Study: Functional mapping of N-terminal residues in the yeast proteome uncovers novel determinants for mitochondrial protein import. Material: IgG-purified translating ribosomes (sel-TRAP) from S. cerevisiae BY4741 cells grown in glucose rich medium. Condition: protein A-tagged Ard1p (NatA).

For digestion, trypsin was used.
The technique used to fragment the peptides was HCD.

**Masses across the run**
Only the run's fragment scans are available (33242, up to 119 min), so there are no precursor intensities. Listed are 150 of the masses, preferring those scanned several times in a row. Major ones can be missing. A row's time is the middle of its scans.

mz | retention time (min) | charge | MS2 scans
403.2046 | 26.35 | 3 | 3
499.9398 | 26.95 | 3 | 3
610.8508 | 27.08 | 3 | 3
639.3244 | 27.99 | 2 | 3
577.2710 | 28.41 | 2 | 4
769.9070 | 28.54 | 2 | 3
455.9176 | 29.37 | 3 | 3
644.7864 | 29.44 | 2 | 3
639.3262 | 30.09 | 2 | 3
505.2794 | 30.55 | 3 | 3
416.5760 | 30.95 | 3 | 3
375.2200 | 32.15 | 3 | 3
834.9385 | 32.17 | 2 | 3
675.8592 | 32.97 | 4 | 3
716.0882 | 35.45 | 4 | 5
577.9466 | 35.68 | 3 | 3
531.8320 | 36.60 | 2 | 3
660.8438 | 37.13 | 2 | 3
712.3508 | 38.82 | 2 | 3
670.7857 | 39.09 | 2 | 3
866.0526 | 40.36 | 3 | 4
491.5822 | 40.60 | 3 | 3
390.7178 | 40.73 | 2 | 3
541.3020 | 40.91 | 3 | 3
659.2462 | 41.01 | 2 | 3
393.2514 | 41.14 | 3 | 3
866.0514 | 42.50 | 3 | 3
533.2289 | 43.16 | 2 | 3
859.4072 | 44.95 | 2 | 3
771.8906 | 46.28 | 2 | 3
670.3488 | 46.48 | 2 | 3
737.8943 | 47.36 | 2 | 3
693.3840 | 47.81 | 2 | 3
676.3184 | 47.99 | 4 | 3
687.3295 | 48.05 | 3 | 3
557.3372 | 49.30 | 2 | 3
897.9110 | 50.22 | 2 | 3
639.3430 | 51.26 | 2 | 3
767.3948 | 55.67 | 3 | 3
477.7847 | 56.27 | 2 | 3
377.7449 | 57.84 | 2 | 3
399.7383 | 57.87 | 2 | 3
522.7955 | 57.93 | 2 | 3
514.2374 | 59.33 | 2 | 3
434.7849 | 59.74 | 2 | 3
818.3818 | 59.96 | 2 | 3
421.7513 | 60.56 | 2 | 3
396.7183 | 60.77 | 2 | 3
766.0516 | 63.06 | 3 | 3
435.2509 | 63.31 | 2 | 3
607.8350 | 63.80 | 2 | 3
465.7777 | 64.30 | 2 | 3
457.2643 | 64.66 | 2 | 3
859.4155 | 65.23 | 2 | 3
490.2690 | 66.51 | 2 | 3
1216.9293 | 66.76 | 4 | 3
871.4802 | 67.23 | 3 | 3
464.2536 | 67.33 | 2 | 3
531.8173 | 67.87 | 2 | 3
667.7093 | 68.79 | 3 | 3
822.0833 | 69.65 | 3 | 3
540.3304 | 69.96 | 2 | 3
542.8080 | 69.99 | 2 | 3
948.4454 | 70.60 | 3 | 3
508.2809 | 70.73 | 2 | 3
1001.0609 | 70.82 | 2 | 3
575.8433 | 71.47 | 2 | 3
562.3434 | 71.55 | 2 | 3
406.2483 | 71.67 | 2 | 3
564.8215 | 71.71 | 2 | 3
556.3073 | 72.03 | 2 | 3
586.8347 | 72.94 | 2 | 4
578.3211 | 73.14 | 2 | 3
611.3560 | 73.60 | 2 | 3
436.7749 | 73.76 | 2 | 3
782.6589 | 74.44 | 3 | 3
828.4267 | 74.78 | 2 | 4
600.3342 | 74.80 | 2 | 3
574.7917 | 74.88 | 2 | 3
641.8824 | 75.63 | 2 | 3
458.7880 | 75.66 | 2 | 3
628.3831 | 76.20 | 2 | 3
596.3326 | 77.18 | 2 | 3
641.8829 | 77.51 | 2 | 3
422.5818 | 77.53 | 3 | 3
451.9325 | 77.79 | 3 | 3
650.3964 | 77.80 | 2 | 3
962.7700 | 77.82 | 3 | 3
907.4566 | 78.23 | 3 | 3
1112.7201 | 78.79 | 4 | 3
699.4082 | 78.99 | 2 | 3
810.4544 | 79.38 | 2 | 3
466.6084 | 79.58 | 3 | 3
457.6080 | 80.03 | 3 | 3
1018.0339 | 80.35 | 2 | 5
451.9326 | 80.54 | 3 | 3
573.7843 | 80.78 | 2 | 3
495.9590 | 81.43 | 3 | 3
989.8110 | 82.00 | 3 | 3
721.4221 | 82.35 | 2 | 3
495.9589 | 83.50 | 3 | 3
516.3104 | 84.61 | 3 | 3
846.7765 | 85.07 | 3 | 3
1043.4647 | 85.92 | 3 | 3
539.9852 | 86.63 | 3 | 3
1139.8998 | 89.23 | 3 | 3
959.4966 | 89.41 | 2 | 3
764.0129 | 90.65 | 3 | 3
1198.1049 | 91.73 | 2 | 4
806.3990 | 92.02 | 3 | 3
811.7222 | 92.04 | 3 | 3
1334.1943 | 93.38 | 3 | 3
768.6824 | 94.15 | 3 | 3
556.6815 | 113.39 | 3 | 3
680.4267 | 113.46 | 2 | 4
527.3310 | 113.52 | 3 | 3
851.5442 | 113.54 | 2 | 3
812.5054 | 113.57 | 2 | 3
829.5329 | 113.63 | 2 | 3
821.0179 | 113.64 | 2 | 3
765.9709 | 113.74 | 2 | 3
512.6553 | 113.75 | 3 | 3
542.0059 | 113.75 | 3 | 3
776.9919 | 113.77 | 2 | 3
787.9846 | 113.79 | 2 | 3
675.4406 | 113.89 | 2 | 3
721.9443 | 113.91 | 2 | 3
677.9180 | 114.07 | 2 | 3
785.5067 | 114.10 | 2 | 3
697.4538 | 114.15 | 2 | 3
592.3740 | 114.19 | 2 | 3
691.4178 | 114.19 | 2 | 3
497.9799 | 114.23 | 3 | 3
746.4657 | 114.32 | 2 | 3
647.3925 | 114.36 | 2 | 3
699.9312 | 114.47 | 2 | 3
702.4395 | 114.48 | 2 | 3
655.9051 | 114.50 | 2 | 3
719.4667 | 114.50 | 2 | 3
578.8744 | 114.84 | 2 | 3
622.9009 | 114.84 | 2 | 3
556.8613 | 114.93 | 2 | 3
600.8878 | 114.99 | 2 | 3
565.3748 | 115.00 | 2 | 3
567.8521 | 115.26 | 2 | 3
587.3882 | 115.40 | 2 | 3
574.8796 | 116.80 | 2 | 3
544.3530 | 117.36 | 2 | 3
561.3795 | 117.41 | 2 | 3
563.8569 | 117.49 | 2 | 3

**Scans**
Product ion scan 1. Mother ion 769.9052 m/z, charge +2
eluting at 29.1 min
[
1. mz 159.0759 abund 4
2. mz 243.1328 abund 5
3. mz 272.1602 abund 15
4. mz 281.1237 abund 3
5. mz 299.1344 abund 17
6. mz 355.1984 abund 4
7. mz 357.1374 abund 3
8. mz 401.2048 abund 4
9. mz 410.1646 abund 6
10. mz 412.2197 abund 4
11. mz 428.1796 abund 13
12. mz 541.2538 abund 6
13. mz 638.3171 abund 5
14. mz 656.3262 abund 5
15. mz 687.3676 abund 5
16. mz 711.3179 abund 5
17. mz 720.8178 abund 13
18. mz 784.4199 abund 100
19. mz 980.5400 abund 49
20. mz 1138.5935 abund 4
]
Proposed peptide: SAIESAPVPPSEQVK (almost certain)
Matched peaks: 687.37 = y(6); 784.42 = y(7); 980.54 = y(9); 159.08 = b(2); 272.16 = b(3); 401.20 = b(4); 656.33 = b(7); 638.32 = b(7)-H2O; 243.13 = internal IE; 355.20 = internal SAPV

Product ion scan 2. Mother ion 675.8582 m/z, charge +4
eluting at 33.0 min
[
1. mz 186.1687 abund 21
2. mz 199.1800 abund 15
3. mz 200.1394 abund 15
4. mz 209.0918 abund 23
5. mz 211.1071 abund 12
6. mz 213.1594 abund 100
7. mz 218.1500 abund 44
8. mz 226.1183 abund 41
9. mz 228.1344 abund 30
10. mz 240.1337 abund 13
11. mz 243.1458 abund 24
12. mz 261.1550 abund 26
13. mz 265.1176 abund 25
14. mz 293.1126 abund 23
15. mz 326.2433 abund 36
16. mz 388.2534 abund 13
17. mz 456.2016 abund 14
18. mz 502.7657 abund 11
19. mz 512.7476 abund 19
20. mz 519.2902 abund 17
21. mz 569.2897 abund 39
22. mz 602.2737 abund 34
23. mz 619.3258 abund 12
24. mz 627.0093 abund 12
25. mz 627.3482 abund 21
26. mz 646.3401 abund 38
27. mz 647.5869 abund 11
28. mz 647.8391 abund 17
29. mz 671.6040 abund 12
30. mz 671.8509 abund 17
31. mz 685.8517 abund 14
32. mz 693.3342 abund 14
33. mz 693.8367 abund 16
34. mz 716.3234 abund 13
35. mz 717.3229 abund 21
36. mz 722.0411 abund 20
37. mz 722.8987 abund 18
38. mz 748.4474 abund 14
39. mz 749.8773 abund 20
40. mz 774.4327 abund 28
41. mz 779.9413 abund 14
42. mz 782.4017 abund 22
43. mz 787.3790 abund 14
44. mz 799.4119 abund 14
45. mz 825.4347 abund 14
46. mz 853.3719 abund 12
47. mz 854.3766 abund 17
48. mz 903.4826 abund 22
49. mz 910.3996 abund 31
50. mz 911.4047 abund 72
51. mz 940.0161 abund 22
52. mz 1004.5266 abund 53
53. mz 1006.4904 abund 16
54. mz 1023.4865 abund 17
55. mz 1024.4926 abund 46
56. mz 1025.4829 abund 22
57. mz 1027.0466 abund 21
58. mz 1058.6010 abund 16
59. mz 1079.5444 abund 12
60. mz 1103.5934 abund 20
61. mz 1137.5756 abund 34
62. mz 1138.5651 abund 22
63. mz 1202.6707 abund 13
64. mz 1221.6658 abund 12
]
Proposed peptide: INKYESSPSHIELVVTEKEEAVAK (almost certain)
Matched peaks: 218.15 = y(2); 388.25 = y(4); 646.34 = y(6); 774.43 = y(7); 903.48 = y(8); 1004.53 = y(9); 502.77 = y(9)²⁺; 1103.59 = y(10); 1202.67 = y(11); 722.90 = y(13)²⁺; 940.02 = y(17)²⁺; 627.01 = y(17)³⁺; 1027.05 = y(19)²⁺; 782.40 = y(21)³⁺; 647.59 = y(23)⁴⁺; 228.13 = b(2); 519.29 = b(4); 1006.49 = b(9); 693.33 = b(12)²⁺; 749.88 = b(13)²⁺; 799.41 = b(14)²⁺; 211.11 = b(2)-NH3; 200.14 = a(2); 671.60 = p-NH3⁴⁺; 627.35 = y(17)³⁺ M+1; 647.84 = y(23)⁴⁺ M+1; 671.85 = p-NH3⁴⁺ M+1; 693.84 = b(12)²⁺ M+1

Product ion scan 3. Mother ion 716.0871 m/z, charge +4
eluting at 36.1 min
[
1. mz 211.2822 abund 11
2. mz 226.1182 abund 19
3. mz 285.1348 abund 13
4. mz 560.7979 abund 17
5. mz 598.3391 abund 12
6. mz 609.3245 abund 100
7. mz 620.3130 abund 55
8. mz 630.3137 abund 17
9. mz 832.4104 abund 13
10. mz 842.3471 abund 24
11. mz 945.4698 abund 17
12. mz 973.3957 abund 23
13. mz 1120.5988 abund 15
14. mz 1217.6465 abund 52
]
Proposed peptide: FHNSNNAGMPQNQGFPPQFKPYQGR (highly likely)
Matched peaks: 620.31 = y(5); 1120.60 = y(9); 560.80 = y(9)²⁺; 1217.65 = y(10); 609.32 = y(10)²⁺; 832.41 = y(14)²⁺; 630.31 = y(16)³⁺; 285.13 = b(2); 842.35 = b(8); 973.40 = b(9); 226.12 = internal PQ

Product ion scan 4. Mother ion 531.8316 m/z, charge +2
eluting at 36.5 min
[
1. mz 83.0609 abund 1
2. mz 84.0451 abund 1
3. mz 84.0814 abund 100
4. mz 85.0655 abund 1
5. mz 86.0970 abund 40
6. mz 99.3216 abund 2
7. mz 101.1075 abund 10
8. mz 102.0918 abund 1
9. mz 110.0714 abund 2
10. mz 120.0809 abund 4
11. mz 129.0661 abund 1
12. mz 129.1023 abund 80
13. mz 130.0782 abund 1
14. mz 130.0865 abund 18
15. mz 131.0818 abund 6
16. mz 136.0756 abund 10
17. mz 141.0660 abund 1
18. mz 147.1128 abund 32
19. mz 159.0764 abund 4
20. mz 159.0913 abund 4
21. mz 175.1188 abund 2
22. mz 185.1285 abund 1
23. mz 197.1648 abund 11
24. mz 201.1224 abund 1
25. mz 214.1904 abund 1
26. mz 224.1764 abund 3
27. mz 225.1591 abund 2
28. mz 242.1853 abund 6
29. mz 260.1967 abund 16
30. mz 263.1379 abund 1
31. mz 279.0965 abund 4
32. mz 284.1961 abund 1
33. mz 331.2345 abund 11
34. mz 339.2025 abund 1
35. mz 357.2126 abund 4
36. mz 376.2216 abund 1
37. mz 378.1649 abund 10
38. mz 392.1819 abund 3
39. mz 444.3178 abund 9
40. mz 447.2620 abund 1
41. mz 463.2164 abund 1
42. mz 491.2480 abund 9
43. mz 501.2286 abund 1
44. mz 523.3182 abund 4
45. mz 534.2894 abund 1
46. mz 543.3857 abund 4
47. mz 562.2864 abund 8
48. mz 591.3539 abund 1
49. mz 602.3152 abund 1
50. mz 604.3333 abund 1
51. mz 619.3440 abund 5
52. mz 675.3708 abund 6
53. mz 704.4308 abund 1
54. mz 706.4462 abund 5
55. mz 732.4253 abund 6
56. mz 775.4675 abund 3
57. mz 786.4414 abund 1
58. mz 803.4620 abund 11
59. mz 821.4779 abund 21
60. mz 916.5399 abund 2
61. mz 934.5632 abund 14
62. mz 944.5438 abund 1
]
Proposed peptide: KLDYVLALK (almost certain)
Matched peaks: 147.11 = y(1); 260.20 = y(2); 331.23 = y(3); 444.32 = y(4); 543.39 = y(5); 706.45 = y(6); 821.48 = y(7); 934.56 = y(8); 242.19 = b(2); 357.21 = b(3); 619.34 = b(5); 732.43 = b(6); 803.46 = b(7); 916.54 = b(8); 129.10 = y(1)-H2O; 130.09 = y(1)-NH3; 224.18 = b(2)-H2O; 225.16 = b(2)-NH3; 339.20 = b(3)-H2O; 602.32 = b(5)-NH3; 786.44 = b(7)-NH3; 101.11 = a(1); 214.19 = a(2); 704.43 = a(6); 775.47 = a(7); 523.32 = p-NH3²⁺; 185.13 = internal LA; 263.14 = internal YV; 279.10 = internal DY; 284.20 = internal VLA; 376.22 = internal YVL; 378.16 = internal DYV; 392.18 = internal LDY; 447.26 = internal YVLA; 491.25 = internal LDYV; 84.08 = imm(K-NH3); 86.10 = imm(L/I); 136.08 = imm(Y)

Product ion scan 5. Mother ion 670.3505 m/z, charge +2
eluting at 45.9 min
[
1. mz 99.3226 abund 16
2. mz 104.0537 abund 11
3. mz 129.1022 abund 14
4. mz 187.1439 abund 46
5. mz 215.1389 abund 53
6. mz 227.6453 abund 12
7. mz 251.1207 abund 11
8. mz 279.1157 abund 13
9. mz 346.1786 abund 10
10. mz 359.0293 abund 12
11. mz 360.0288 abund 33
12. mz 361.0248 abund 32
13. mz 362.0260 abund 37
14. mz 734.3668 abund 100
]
Proposed peptide: TLMFIPTSTNSK (highly likely)
Matched peaks: 734.37 = y(7); 215.14 = b(2); 346.18 = b(3); 129.10 = y(1)-H2O; 187.14 = a(2); 251.12 = internal MF-CO; 279.12 = internal MF; 104.05 = imm(M)

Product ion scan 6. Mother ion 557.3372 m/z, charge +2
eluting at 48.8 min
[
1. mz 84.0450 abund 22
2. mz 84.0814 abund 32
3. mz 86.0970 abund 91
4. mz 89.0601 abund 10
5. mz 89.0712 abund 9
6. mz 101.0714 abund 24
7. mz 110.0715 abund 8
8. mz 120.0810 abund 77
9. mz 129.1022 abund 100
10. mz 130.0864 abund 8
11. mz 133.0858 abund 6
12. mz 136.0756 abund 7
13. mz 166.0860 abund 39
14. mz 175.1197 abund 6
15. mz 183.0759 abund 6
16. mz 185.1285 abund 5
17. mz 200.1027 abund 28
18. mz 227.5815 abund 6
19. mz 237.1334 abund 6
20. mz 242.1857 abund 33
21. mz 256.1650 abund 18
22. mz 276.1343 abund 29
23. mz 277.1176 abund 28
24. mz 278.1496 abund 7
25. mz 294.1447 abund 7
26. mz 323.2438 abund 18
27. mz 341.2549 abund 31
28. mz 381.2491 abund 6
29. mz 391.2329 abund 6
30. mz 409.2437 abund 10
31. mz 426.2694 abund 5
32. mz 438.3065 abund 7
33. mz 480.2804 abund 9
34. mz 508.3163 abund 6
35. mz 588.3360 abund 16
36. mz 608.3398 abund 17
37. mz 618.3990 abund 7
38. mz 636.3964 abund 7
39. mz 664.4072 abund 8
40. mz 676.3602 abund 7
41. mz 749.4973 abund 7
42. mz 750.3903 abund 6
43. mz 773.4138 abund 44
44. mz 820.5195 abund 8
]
Proposed peptide: LKVPPTIAQF (almost certain)
Matched peaks: 166.09 = y(1); 294.14 = y(2); 676.36 = y(6); 773.41 = y(7); 242.19 = b(2); 341.25 = b(3); 438.31 = b(4); 636.40 = b(6); 749.50 = b(7); 820.52 = b(8); 276.13 = y(2)-H2O; 277.12 = y(2)-NH3; 323.24 = b(3)-H2O; 618.40 = b(6)-H2O; 185.13 = internal IA; 200.10 = internal AQ; 409.24 = internal PPTI; 480.28 = internal PPTIA; 608.34 = internal PPTIAQ; 84.05 = imm(Q-NH3); 84.08 = imm(K-NH3); 86.10 = imm(L/I); 101.07 = imm(Q); 120.08 = imm(F)

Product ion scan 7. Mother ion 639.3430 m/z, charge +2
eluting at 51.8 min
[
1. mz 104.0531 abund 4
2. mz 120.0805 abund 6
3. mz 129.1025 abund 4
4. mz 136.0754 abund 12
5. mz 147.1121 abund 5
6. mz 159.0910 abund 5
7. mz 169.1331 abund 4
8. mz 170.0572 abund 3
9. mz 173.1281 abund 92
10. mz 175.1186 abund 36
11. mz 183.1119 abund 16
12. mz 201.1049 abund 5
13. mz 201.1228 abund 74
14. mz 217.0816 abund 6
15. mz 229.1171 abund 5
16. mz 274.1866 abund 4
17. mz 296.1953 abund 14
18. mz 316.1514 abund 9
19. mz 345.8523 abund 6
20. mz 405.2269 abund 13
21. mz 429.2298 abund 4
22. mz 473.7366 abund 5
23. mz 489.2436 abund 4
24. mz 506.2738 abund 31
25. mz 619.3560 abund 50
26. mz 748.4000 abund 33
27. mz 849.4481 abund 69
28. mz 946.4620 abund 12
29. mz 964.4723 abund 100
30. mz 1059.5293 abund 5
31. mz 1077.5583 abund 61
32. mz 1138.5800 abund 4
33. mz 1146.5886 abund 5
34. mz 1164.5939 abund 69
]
Proposed peptide: ISLDTELTMVR (almost certain)
Matched peaks: 175.12 = y(1); 274.19 = y(2); 405.23 = y(3); 506.27 = y(4); 619.36 = y(5); 748.40 = y(6); 849.45 = y(7); 964.47 = y(8); 1077.56 = y(9); 1164.59 = y(10); 201.12 = b(2); 429.23 = b(4); 489.24 = y(4)-NH3; 946.46 = y(8)-H2O; 473.74 = y(8)-H2O²⁺; 1146.59 = y(10)-H2O; 183.11 = b(2)-H2O; 296.20 = b(3)-H2O; 173.13 = a(2); 217.08 = internal DT; 229.12 = internal LD; 316.15 = internal SLD; 104.05 = imm(M)

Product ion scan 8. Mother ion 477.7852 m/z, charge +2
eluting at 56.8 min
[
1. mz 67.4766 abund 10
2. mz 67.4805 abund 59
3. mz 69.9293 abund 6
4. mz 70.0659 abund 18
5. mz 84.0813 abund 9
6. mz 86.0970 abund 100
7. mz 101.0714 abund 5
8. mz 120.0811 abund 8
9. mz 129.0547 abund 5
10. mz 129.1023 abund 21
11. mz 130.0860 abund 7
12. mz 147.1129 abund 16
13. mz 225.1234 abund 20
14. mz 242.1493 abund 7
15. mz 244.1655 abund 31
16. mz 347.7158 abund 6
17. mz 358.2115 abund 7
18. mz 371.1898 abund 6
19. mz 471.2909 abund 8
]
Proposed peptide: (ac)-SLQLLNPK (almost certain)
Matched peaks: 147.11 = y(1); 244.17 = y(2); 358.21 = y(3); 471.29 = y(4); 371.19 = b(3); 129.10 = y(1)-H2O; 130.09 = y(1)-NH3; 225.12 = b(2)-H2O; 242.15 = internal LQ; 70.07 = imm(P); 84.08 = imm(K-NH3); 86.10 = imm(L/I); 101.07 = imm(Q)

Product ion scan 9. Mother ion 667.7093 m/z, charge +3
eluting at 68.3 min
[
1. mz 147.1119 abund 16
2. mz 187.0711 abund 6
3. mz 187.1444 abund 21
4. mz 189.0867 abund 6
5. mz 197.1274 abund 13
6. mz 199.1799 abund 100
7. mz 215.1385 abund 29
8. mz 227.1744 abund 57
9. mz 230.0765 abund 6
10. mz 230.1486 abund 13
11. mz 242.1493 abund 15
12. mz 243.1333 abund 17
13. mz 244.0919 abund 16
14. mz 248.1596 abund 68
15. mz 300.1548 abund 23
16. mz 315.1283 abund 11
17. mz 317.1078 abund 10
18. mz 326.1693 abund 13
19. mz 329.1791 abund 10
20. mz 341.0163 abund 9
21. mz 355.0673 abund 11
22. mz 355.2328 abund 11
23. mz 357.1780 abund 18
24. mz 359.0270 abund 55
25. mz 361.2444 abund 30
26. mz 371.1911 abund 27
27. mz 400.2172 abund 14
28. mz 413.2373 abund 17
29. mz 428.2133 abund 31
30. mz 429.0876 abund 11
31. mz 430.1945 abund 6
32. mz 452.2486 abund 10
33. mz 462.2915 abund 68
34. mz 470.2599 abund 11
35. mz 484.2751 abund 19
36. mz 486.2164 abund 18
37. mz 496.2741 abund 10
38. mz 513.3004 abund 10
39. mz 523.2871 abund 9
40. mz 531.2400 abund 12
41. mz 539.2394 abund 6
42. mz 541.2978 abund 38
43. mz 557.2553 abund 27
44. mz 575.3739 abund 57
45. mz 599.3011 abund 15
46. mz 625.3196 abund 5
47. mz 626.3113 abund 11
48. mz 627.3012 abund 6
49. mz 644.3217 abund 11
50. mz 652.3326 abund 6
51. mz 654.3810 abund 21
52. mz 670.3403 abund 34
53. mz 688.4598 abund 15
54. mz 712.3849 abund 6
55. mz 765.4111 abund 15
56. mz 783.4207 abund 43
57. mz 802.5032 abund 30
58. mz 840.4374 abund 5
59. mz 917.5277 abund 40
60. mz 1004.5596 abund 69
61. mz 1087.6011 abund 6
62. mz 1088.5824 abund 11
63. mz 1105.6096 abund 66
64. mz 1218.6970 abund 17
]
Proposed peptide: GIEQLESAIEKITEVITK (highly likely)
Matched peaks: 147.11 = y(1); 248.16 = y(2); 361.24 = y(3); 300.15 = b(3); 428.21 = b(4); 541.30 = b(5); 670.34 = b(6); 230.15 = y(2)-H2O; 523.29 = b(5)-H2O; 652.33 = b(6)-H2O; 400.22 = a(4); 513.30 = a(5)

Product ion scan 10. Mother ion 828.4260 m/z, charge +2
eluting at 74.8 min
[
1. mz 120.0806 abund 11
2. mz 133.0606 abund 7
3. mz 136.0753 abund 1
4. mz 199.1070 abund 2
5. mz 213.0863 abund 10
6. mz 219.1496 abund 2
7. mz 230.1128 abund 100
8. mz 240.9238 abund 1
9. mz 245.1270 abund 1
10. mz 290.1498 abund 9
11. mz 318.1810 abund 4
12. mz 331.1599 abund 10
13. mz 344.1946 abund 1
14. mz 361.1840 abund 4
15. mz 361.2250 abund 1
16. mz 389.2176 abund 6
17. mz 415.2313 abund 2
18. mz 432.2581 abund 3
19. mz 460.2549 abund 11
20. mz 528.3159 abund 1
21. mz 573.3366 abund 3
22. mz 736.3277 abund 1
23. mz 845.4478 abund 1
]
Proposed peptide: AAFVAIGNTYGFLTPN (almost certain)
Matched peaks: 133.06 = y(1); 230.11 = y(2); 331.16 = y(3); 290.15 = b(3); 389.22 = b(4); 460.25 = b(5); 573.34 = b(6); 845.45 = b(9); 213.09 = y(2)-NH3; 361.23 = a(4); 432.26 = a(5); 199.11 = internal TP; 318.18 = internal AFV; 120.08 = imm(F); 136.08 = imm(Y)

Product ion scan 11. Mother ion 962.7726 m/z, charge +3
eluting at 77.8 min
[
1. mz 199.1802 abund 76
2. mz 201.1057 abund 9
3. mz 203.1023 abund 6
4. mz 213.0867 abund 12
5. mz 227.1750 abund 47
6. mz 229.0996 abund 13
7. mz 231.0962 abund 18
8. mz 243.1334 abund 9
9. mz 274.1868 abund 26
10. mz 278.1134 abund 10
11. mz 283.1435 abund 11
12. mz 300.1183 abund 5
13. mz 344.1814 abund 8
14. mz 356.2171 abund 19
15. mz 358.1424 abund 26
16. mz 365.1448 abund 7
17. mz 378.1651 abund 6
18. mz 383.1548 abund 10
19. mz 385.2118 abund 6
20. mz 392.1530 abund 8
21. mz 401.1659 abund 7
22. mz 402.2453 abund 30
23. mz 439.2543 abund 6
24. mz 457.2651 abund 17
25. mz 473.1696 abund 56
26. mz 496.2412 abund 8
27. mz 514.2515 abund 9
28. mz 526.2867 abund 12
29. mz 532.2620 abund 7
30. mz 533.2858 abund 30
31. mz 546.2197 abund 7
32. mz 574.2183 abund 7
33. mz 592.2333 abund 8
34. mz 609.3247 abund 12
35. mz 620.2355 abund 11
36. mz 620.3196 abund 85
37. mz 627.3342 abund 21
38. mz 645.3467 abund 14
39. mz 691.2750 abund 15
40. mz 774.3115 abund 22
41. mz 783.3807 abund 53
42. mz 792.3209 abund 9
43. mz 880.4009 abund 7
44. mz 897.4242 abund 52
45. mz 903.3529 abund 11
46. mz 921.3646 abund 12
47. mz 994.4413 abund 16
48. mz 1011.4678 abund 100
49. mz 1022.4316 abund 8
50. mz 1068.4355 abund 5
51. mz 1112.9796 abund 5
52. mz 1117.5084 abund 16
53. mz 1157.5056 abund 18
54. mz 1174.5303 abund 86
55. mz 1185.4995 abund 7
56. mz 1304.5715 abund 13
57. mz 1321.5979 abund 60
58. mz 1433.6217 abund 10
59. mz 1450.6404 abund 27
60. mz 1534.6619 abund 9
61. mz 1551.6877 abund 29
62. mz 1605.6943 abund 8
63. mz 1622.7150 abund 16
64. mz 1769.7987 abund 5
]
Proposed peptide: LIETSTPMEDFATEFYNNYSMQVR (almost certain)
Matched peaks: 274.19 = y(2); 402.25 = y(3); 533.29 = y(4); 620.32 = y(5); 783.38 = y(6); 897.42 = y(7); 1011.47 = y(8); 1174.53 = y(9); 1321.60 = y(10); 1450.64 = y(11); 1551.69 = y(12); 1622.72 = y(13); 1769.80 = y(14); 227.18 = b(2); 356.22 = b(3); 457.27 = b(4); 645.35 = b(6); 1117.51 = b(10); 880.40 = y(7)-NH3; 994.44 = y(8)-NH3; 1157.51 = y(9)-NH3; 1304.57 = y(10)-NH3; 1433.62 = y(11)-NH3; 1534.66 = y(12)-NH3; 1605.69 = y(13)-NH3; 439.25 = b(4)-H2O; 526.29 = b(5)-H2O; 627.33 = b(6)-H2O; 199.18 = a(2); 201.11 = internal PM-CO; 203.10 = internal ET-CO; 213.09 = internal ET-H2O; 229.10 = internal PM; 231.10 = internal ET; 243.13 = internal IE; 278.11 = internal YN; 344.18 = internal IET; 358.14 = internal PME; 365.14 = internal NYS; 378.17 = internal TEF; 392.15 = internal YNN; 473.17 = internal PMED; 620.24 = internal PMEDF; 691.28 = internal PMEDFA

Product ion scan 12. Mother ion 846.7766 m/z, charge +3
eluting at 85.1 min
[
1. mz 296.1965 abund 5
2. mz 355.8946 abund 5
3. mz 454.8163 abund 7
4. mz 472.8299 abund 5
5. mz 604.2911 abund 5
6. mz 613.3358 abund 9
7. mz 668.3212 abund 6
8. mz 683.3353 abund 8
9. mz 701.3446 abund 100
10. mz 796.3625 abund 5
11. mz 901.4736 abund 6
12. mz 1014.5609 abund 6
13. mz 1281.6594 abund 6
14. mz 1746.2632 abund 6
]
Proposed peptide: LNTGVQPDNVLEMLLSLPPGSESK (about even)
Matched peaks: 604.29 = y(6); 701.34 = y(7); 901.47 = y(9); 1014.56 = y(10); 613.34 = b(6); 683.34 = y(7)-H2O

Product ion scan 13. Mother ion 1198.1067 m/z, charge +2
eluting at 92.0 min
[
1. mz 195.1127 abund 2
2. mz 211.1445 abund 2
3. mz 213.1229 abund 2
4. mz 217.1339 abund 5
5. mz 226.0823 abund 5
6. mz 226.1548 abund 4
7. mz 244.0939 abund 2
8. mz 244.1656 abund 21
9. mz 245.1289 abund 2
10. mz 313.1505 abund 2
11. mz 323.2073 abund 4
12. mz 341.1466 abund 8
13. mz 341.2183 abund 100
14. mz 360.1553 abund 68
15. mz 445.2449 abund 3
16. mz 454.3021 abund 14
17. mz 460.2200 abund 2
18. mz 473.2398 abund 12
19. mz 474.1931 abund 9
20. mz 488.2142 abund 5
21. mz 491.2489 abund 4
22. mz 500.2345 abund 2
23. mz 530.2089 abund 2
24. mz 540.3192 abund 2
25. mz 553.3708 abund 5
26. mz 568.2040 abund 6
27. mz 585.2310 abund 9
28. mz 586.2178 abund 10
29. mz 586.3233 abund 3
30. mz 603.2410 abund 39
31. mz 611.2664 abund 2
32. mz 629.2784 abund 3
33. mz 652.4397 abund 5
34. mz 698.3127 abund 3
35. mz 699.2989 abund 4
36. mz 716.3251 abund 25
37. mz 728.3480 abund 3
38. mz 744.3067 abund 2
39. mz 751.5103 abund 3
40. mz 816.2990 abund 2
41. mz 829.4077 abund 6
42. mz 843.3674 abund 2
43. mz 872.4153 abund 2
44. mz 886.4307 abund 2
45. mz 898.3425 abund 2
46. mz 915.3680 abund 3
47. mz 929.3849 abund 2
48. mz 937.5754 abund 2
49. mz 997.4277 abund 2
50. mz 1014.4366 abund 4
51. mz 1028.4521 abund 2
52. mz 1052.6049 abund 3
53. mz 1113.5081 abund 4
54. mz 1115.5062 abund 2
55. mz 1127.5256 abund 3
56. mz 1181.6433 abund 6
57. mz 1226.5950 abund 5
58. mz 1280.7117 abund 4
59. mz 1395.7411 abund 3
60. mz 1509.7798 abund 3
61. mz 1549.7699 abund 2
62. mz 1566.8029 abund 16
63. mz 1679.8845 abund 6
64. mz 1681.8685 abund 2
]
Proposed peptide: (ac)-SNPFDLLGNDVEDADVVVLPPK (almost certain)
Matched peaks: 244.17 = y(2); 341.22 = y(3); 454.30 = y(4); 553.37 = y(5); 652.44 = y(6); 751.51 = y(7); 937.58 = y(9); 1052.60 = y(10); 1181.64 = y(11); 1280.71 = y(12); 1395.74 = y(13); 1509.78 = y(14); 1566.80 = y(15); 1679.88 = y(16); 244.09 = b(2); 341.15 = b(3); 488.21 = b(4); 603.24 = b(5); 716.33 = b(6); 829.41 = b(7); 886.43 = b(8); 1115.51 = b(10); 226.15 = y(2)-H2O; 323.21 = y(3)-H2O; 1549.77 = y(15)-NH3; 226.08 = b(2)-H2O; 585.23 = b(5)-H2O; 586.22 = b(5)-NH3; 698.31 = b(6)-H2O; 699.30 = b(6)-NH3; 313.15 = a(3); 460.22 = a(4); 195.11 = internal PP; 211.14 = internal LP; 217.13 = internal PF-CO; 245.13 = internal PF; 360.16 = internal PFD; 473.24 = internal PFDL; 586.32 = internal PFDLL

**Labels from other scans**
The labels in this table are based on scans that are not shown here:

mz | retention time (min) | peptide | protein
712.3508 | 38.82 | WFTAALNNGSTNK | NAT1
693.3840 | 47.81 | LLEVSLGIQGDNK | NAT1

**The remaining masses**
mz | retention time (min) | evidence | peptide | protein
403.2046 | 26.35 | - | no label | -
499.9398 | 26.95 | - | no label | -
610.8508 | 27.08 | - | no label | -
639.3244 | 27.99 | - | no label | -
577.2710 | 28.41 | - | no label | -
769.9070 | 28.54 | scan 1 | SAIESAPVPPSEQVK | TIF4631
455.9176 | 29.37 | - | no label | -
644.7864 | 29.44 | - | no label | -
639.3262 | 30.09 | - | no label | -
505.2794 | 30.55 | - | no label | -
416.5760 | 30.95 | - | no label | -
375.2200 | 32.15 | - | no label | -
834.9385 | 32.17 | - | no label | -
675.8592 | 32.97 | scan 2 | INKYESSPSHIELVVTEKEEAVAK | RPL17A (or a close relative)
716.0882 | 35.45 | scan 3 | FHNSNNAGMPQNQGFPPQFKPYQGR | SRO9
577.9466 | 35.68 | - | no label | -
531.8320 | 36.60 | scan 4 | KLDYVLALK | RPS9A (or a close relative)
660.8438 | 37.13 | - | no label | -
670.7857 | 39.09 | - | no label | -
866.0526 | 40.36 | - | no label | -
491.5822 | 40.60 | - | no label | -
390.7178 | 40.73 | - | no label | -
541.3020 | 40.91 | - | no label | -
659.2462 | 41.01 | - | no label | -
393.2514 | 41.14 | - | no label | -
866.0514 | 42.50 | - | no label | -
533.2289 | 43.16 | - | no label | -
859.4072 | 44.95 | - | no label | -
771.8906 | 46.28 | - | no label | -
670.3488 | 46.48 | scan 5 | TLMFIPTSTNSK | LEO1
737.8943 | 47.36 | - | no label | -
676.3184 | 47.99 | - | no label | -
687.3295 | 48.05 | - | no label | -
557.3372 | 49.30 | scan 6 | LKVPPTIAQF | RPL8B (or a close relative)
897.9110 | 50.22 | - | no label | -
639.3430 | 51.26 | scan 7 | ISLDTELTMVR | VTC4
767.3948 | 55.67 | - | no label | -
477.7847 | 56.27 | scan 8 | (ac)-SLQLLNPK | CCT6
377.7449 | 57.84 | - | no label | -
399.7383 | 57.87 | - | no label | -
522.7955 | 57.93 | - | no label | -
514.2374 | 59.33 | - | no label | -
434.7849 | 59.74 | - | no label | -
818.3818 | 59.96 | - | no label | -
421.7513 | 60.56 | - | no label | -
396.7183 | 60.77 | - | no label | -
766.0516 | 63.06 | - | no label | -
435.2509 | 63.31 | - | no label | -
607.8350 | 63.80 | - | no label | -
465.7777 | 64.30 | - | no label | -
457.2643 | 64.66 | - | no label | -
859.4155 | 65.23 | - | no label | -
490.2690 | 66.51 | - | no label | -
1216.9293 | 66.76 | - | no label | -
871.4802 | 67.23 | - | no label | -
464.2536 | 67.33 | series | probably an ethoxylated polymer, one of a series with steps of C2H4O | -
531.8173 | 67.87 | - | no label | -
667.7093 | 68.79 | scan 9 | GIEQLESAIEKITEVITK | SUI2
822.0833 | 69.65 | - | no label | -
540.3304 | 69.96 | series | probably an ethoxylated polymer, one of a series with steps of C2H4O | -
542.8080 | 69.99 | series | probably an ethoxylated polymer, one of a series with steps of C2H4O | -
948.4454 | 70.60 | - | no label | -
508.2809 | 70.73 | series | probably an ethoxylated polymer, one of a series with steps of C2H4O | -
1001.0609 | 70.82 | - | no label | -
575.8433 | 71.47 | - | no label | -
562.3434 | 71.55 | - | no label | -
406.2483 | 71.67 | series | probably an ethoxylated polymer, one of a series with steps of C2H4O | -
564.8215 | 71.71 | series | probably an ethoxylated polymer, one of a series with steps of C2H4O | -
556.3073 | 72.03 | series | probably an ethoxylated polymer, one of a series with steps of C2H4O | -
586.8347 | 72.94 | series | probably an ethoxylated polymer, one of a series with steps of C2H4O | -
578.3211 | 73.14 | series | probably an ethoxylated polymer, one of a series with steps of C2H4O | -
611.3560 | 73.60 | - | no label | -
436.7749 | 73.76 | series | probably an ethoxylated polymer, one of a series with steps of C2H4O | -
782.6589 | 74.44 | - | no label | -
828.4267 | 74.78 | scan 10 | AAFVAIGNTYGFLTPN | RPS2
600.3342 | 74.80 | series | probably an ethoxylated polymer, one of a series with steps of C2H4O | -
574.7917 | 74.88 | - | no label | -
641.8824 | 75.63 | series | probably an ethoxylated polymer, one of a series with steps of C2H4O | -
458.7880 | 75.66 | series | probably an ethoxylated polymer, one of a series with steps of C2H4O | -
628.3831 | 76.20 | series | probably an ethoxylated polymer, one of a series with steps of C2H4O | -
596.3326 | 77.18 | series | probably an ethoxylated polymer, one of a series with steps of C2H4O | -
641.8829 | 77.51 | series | probably an ethoxylated polymer, one of a series with steps of C2H4O | -
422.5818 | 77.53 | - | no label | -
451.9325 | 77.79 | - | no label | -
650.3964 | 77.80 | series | probably an ethoxylated polymer, one of a series with steps of C2H4O | -
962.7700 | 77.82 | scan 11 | LIETSTPMEDFATEFYNNYSMQVR | NAT1
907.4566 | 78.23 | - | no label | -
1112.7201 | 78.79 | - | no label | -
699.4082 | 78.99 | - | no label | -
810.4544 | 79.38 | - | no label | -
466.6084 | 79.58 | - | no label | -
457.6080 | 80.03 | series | probably an ethoxylated polymer, one of a series with steps of C2H4O | -
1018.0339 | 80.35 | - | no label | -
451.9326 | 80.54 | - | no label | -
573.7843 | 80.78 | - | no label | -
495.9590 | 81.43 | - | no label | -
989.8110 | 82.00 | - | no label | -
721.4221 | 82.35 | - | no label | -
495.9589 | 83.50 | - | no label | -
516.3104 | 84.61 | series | probably an ethoxylated polymer, one of a series with steps of C2H4O | -
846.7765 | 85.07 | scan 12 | LNTGVQPDNVLEMLLSLPPGSESK (uncertain) | SYH1, if the peptide is right
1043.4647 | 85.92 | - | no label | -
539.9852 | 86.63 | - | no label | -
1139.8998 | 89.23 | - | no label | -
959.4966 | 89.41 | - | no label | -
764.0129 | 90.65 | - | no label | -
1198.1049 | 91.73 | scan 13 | (ac)-SNPFDLLGNDVEDADVVVLPPK | STM1
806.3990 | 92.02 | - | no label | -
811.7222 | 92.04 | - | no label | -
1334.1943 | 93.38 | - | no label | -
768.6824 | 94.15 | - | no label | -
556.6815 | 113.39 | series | probably an ethoxylated polymer, one of a series with steps of C2H4O | -
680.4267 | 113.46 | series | probably an ethoxylated polymer, one of a series with steps of C2H4O | -
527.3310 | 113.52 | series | probably an ethoxylated polymer, one of a series with steps of C2H4O | -
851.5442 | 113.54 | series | probably an ethoxylated polymer, one of a series with steps of C2H4O | -
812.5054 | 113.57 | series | probably an ethoxylated polymer, one of a series with steps of C2H4O | -
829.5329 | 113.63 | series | probably an ethoxylated polymer, one of a series with steps of C2H4O | -
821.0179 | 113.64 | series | probably an ethoxylated polymer, one of a series with steps of C2H4O | -
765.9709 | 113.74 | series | probably an ethoxylated polymer, one of a series with steps of C2H4O | -
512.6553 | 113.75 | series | probably an ethoxylated polymer, one of a series with steps of C2H4O | -
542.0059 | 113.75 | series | probably an ethoxylated polymer, one of a series with steps of C2H4O | -
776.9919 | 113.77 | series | probably an ethoxylated polymer, one of a series with steps of C2H4O | -
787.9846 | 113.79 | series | probably an ethoxylated polymer, one of a series with steps of C2H4O | -
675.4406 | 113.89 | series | probably an ethoxylated polymer, one of a series with steps of C2H4O | -
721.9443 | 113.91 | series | probably an ethoxylated polymer, one of a series with steps of C2H4O | -
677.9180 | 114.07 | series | probably an ethoxylated polymer, one of a series with steps of C2H4O | -
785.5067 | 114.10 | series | probably an ethoxylated polymer, one of a series with steps of C2H4O | -
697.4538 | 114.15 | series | probably an ethoxylated polymer, one of a series with steps of C2H4O | -
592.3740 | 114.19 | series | probably an ethoxylated polymer, one of a series with steps of C2H4O | -
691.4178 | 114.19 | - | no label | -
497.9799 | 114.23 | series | probably an ethoxylated polymer, one of a series with steps of C2H4O | -
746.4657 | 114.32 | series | probably an ethoxylated polymer, one of a series with steps of C2H4O | -
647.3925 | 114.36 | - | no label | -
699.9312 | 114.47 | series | probably an ethoxylated polymer, one of a series with steps of C2H4O | -
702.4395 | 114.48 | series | probably an ethoxylated polymer, one of a series with steps of C2H4O | -
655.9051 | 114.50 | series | probably an ethoxylated polymer, one of a series with steps of C2H4O | -
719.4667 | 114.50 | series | probably an ethoxylated polymer, one of a series with steps of C2H4O | -
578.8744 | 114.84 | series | probably an ethoxylated polymer, one of a series with steps of C2H4O | -
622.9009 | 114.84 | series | probably an ethoxylated polymer, one of a series with steps of C2H4O | -
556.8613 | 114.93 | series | probably an ethoxylated polymer, one of a series with steps of C2H4O | -
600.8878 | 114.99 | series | probably an ethoxylated polymer, one of a series with steps of C2H4O | -
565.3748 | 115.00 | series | probably an ethoxylated polymer, one of a series with steps of C2H4O | -
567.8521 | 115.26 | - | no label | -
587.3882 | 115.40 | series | probably an ethoxylated polymer, one of a series with steps of C2H4O | -
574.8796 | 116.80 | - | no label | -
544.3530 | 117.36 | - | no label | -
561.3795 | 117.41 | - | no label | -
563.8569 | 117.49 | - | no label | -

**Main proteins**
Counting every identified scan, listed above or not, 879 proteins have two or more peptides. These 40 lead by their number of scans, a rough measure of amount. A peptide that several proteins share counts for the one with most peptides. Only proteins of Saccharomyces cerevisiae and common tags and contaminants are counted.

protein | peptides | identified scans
N-terminal acetyltransferase A complex subunit NAT1 (NAT1, P12945) | 66 | 150
Small ribosomal subunit protein RACK1 (ASC1, P38011) | 37 | 94
Protein SCP160 (SCP160, P06105) | 54 | 89
N-terminal acetyltransferase A complex catalytic subunit ARD1 (ARD1, P07347) | 31 | 84
Clustered mitochondria protein 1 (CLU1, Q03690) | 53 | 75
Polyadenylate-binding protein, cytoplasmic and nuclear (PAB1, P04147) | 29 | 73
Large ribosomal subunit protein uL4A (RPL4A, P10664) | 29 | 70
Elongation factor 3A (YEF3, P16521) | 40 | 66
Large ribosomal subunit protein uL3 (RPL3, P14126) | 20 | 66
Ribosome-associated molecular chaperone SSB2 (SSB2, P40150) | 32 | 65
Small ribosomal subunit protein eS1A (RPS1A, P33442) | 21 | 57
C-1-tetrahydrofolate synthase, cytoplasmic (ADE3, P07245) | 41 | 54
N-alpha-acetyltransferase NAT5 (NAT5, Q08689) | 35 | 53
Small ribosomal subunit protein uS5 (RPS2, P25443) | 22 | 53
rRNA biogenesis protein RRP5 (RRP5, Q05022) | 45 | 51
[NU+] prion formation protein 1 (NEW1, Q08972) | 38 | 51
Transposon Ty1-ER1 Gag-Pol polyprotein (TY1B-ER1, Q03612) (or a close relative) | 32 | 49
Small ribosomal subunit protein uS13A (RPS18A, P0CX55) | 8 | 48
5'-3' exoribonuclease 1 (XRN1, P22147) | 38 | 47
Immunoglobulin G-binding protein A (spa, P38507, Staphylococcus aureus), a common contaminant | 24 | 45
Small ribosomal subunit protein uS3 (RPS3, P05750) | 16 | 45
Large ribosomal subunit protein eL8B (RPL8B, P29453) | 17 | 44
ATP-dependent 6-phosphofructokinase subunit alpha (PFK1, P16861) | 35 | 43
Elongation factor 2 (EFT1, P32324) | 30 | 43
Nuclear segregation protein BFR1 (BFR1, P38934) | 27 | 42
General negative regulator of transcription subunit 1 (CDC39, P25655) | 32 | 41
Large ribosomal subunit protein uL30A (RPL7A, P05737) (or a close relative) | 17 | 41
Large ribosomal subunit protein uL18 (RPL5, P26321) | 21 | 40
Small ribosomal subunit protein eS4B (RPS4B, P0CX36) | 14 | 38
Elongation factor 1-alpha (TEF1, P02994) | 13 | 37
1,3-beta-glucan synthase component FKS1 (FKS1, P38631) | 28 | 36
Ribosome-associated complex subunit SSZ1 (SSZ1, P38788) | 21 | 36
Inosine-5'-monophosphate dehydrogenase 3 (IMD3, P50095) | 20 | 36
Trypsin (P00761, Sus scrofa), a common contaminant | 15 | 36
Small ribosomal subunit protein uS19 (RPS15, Q01855) | 13 | 36
Clathrin heavy chain (CHC1, P22137) | 29 | 35
Fatty acid synthase subunit beta (FAS1, P07149) | 32 | 34
DNA-directed RNA polymerase I subunit RPA190 (RPA190, P10964) | 28 | 34
Heat shock protein SSA2 (SSA2, P10592) | 23 | 34
ATP-dependent RNA helicase DED1 (DED1, P06634) | 20 | 34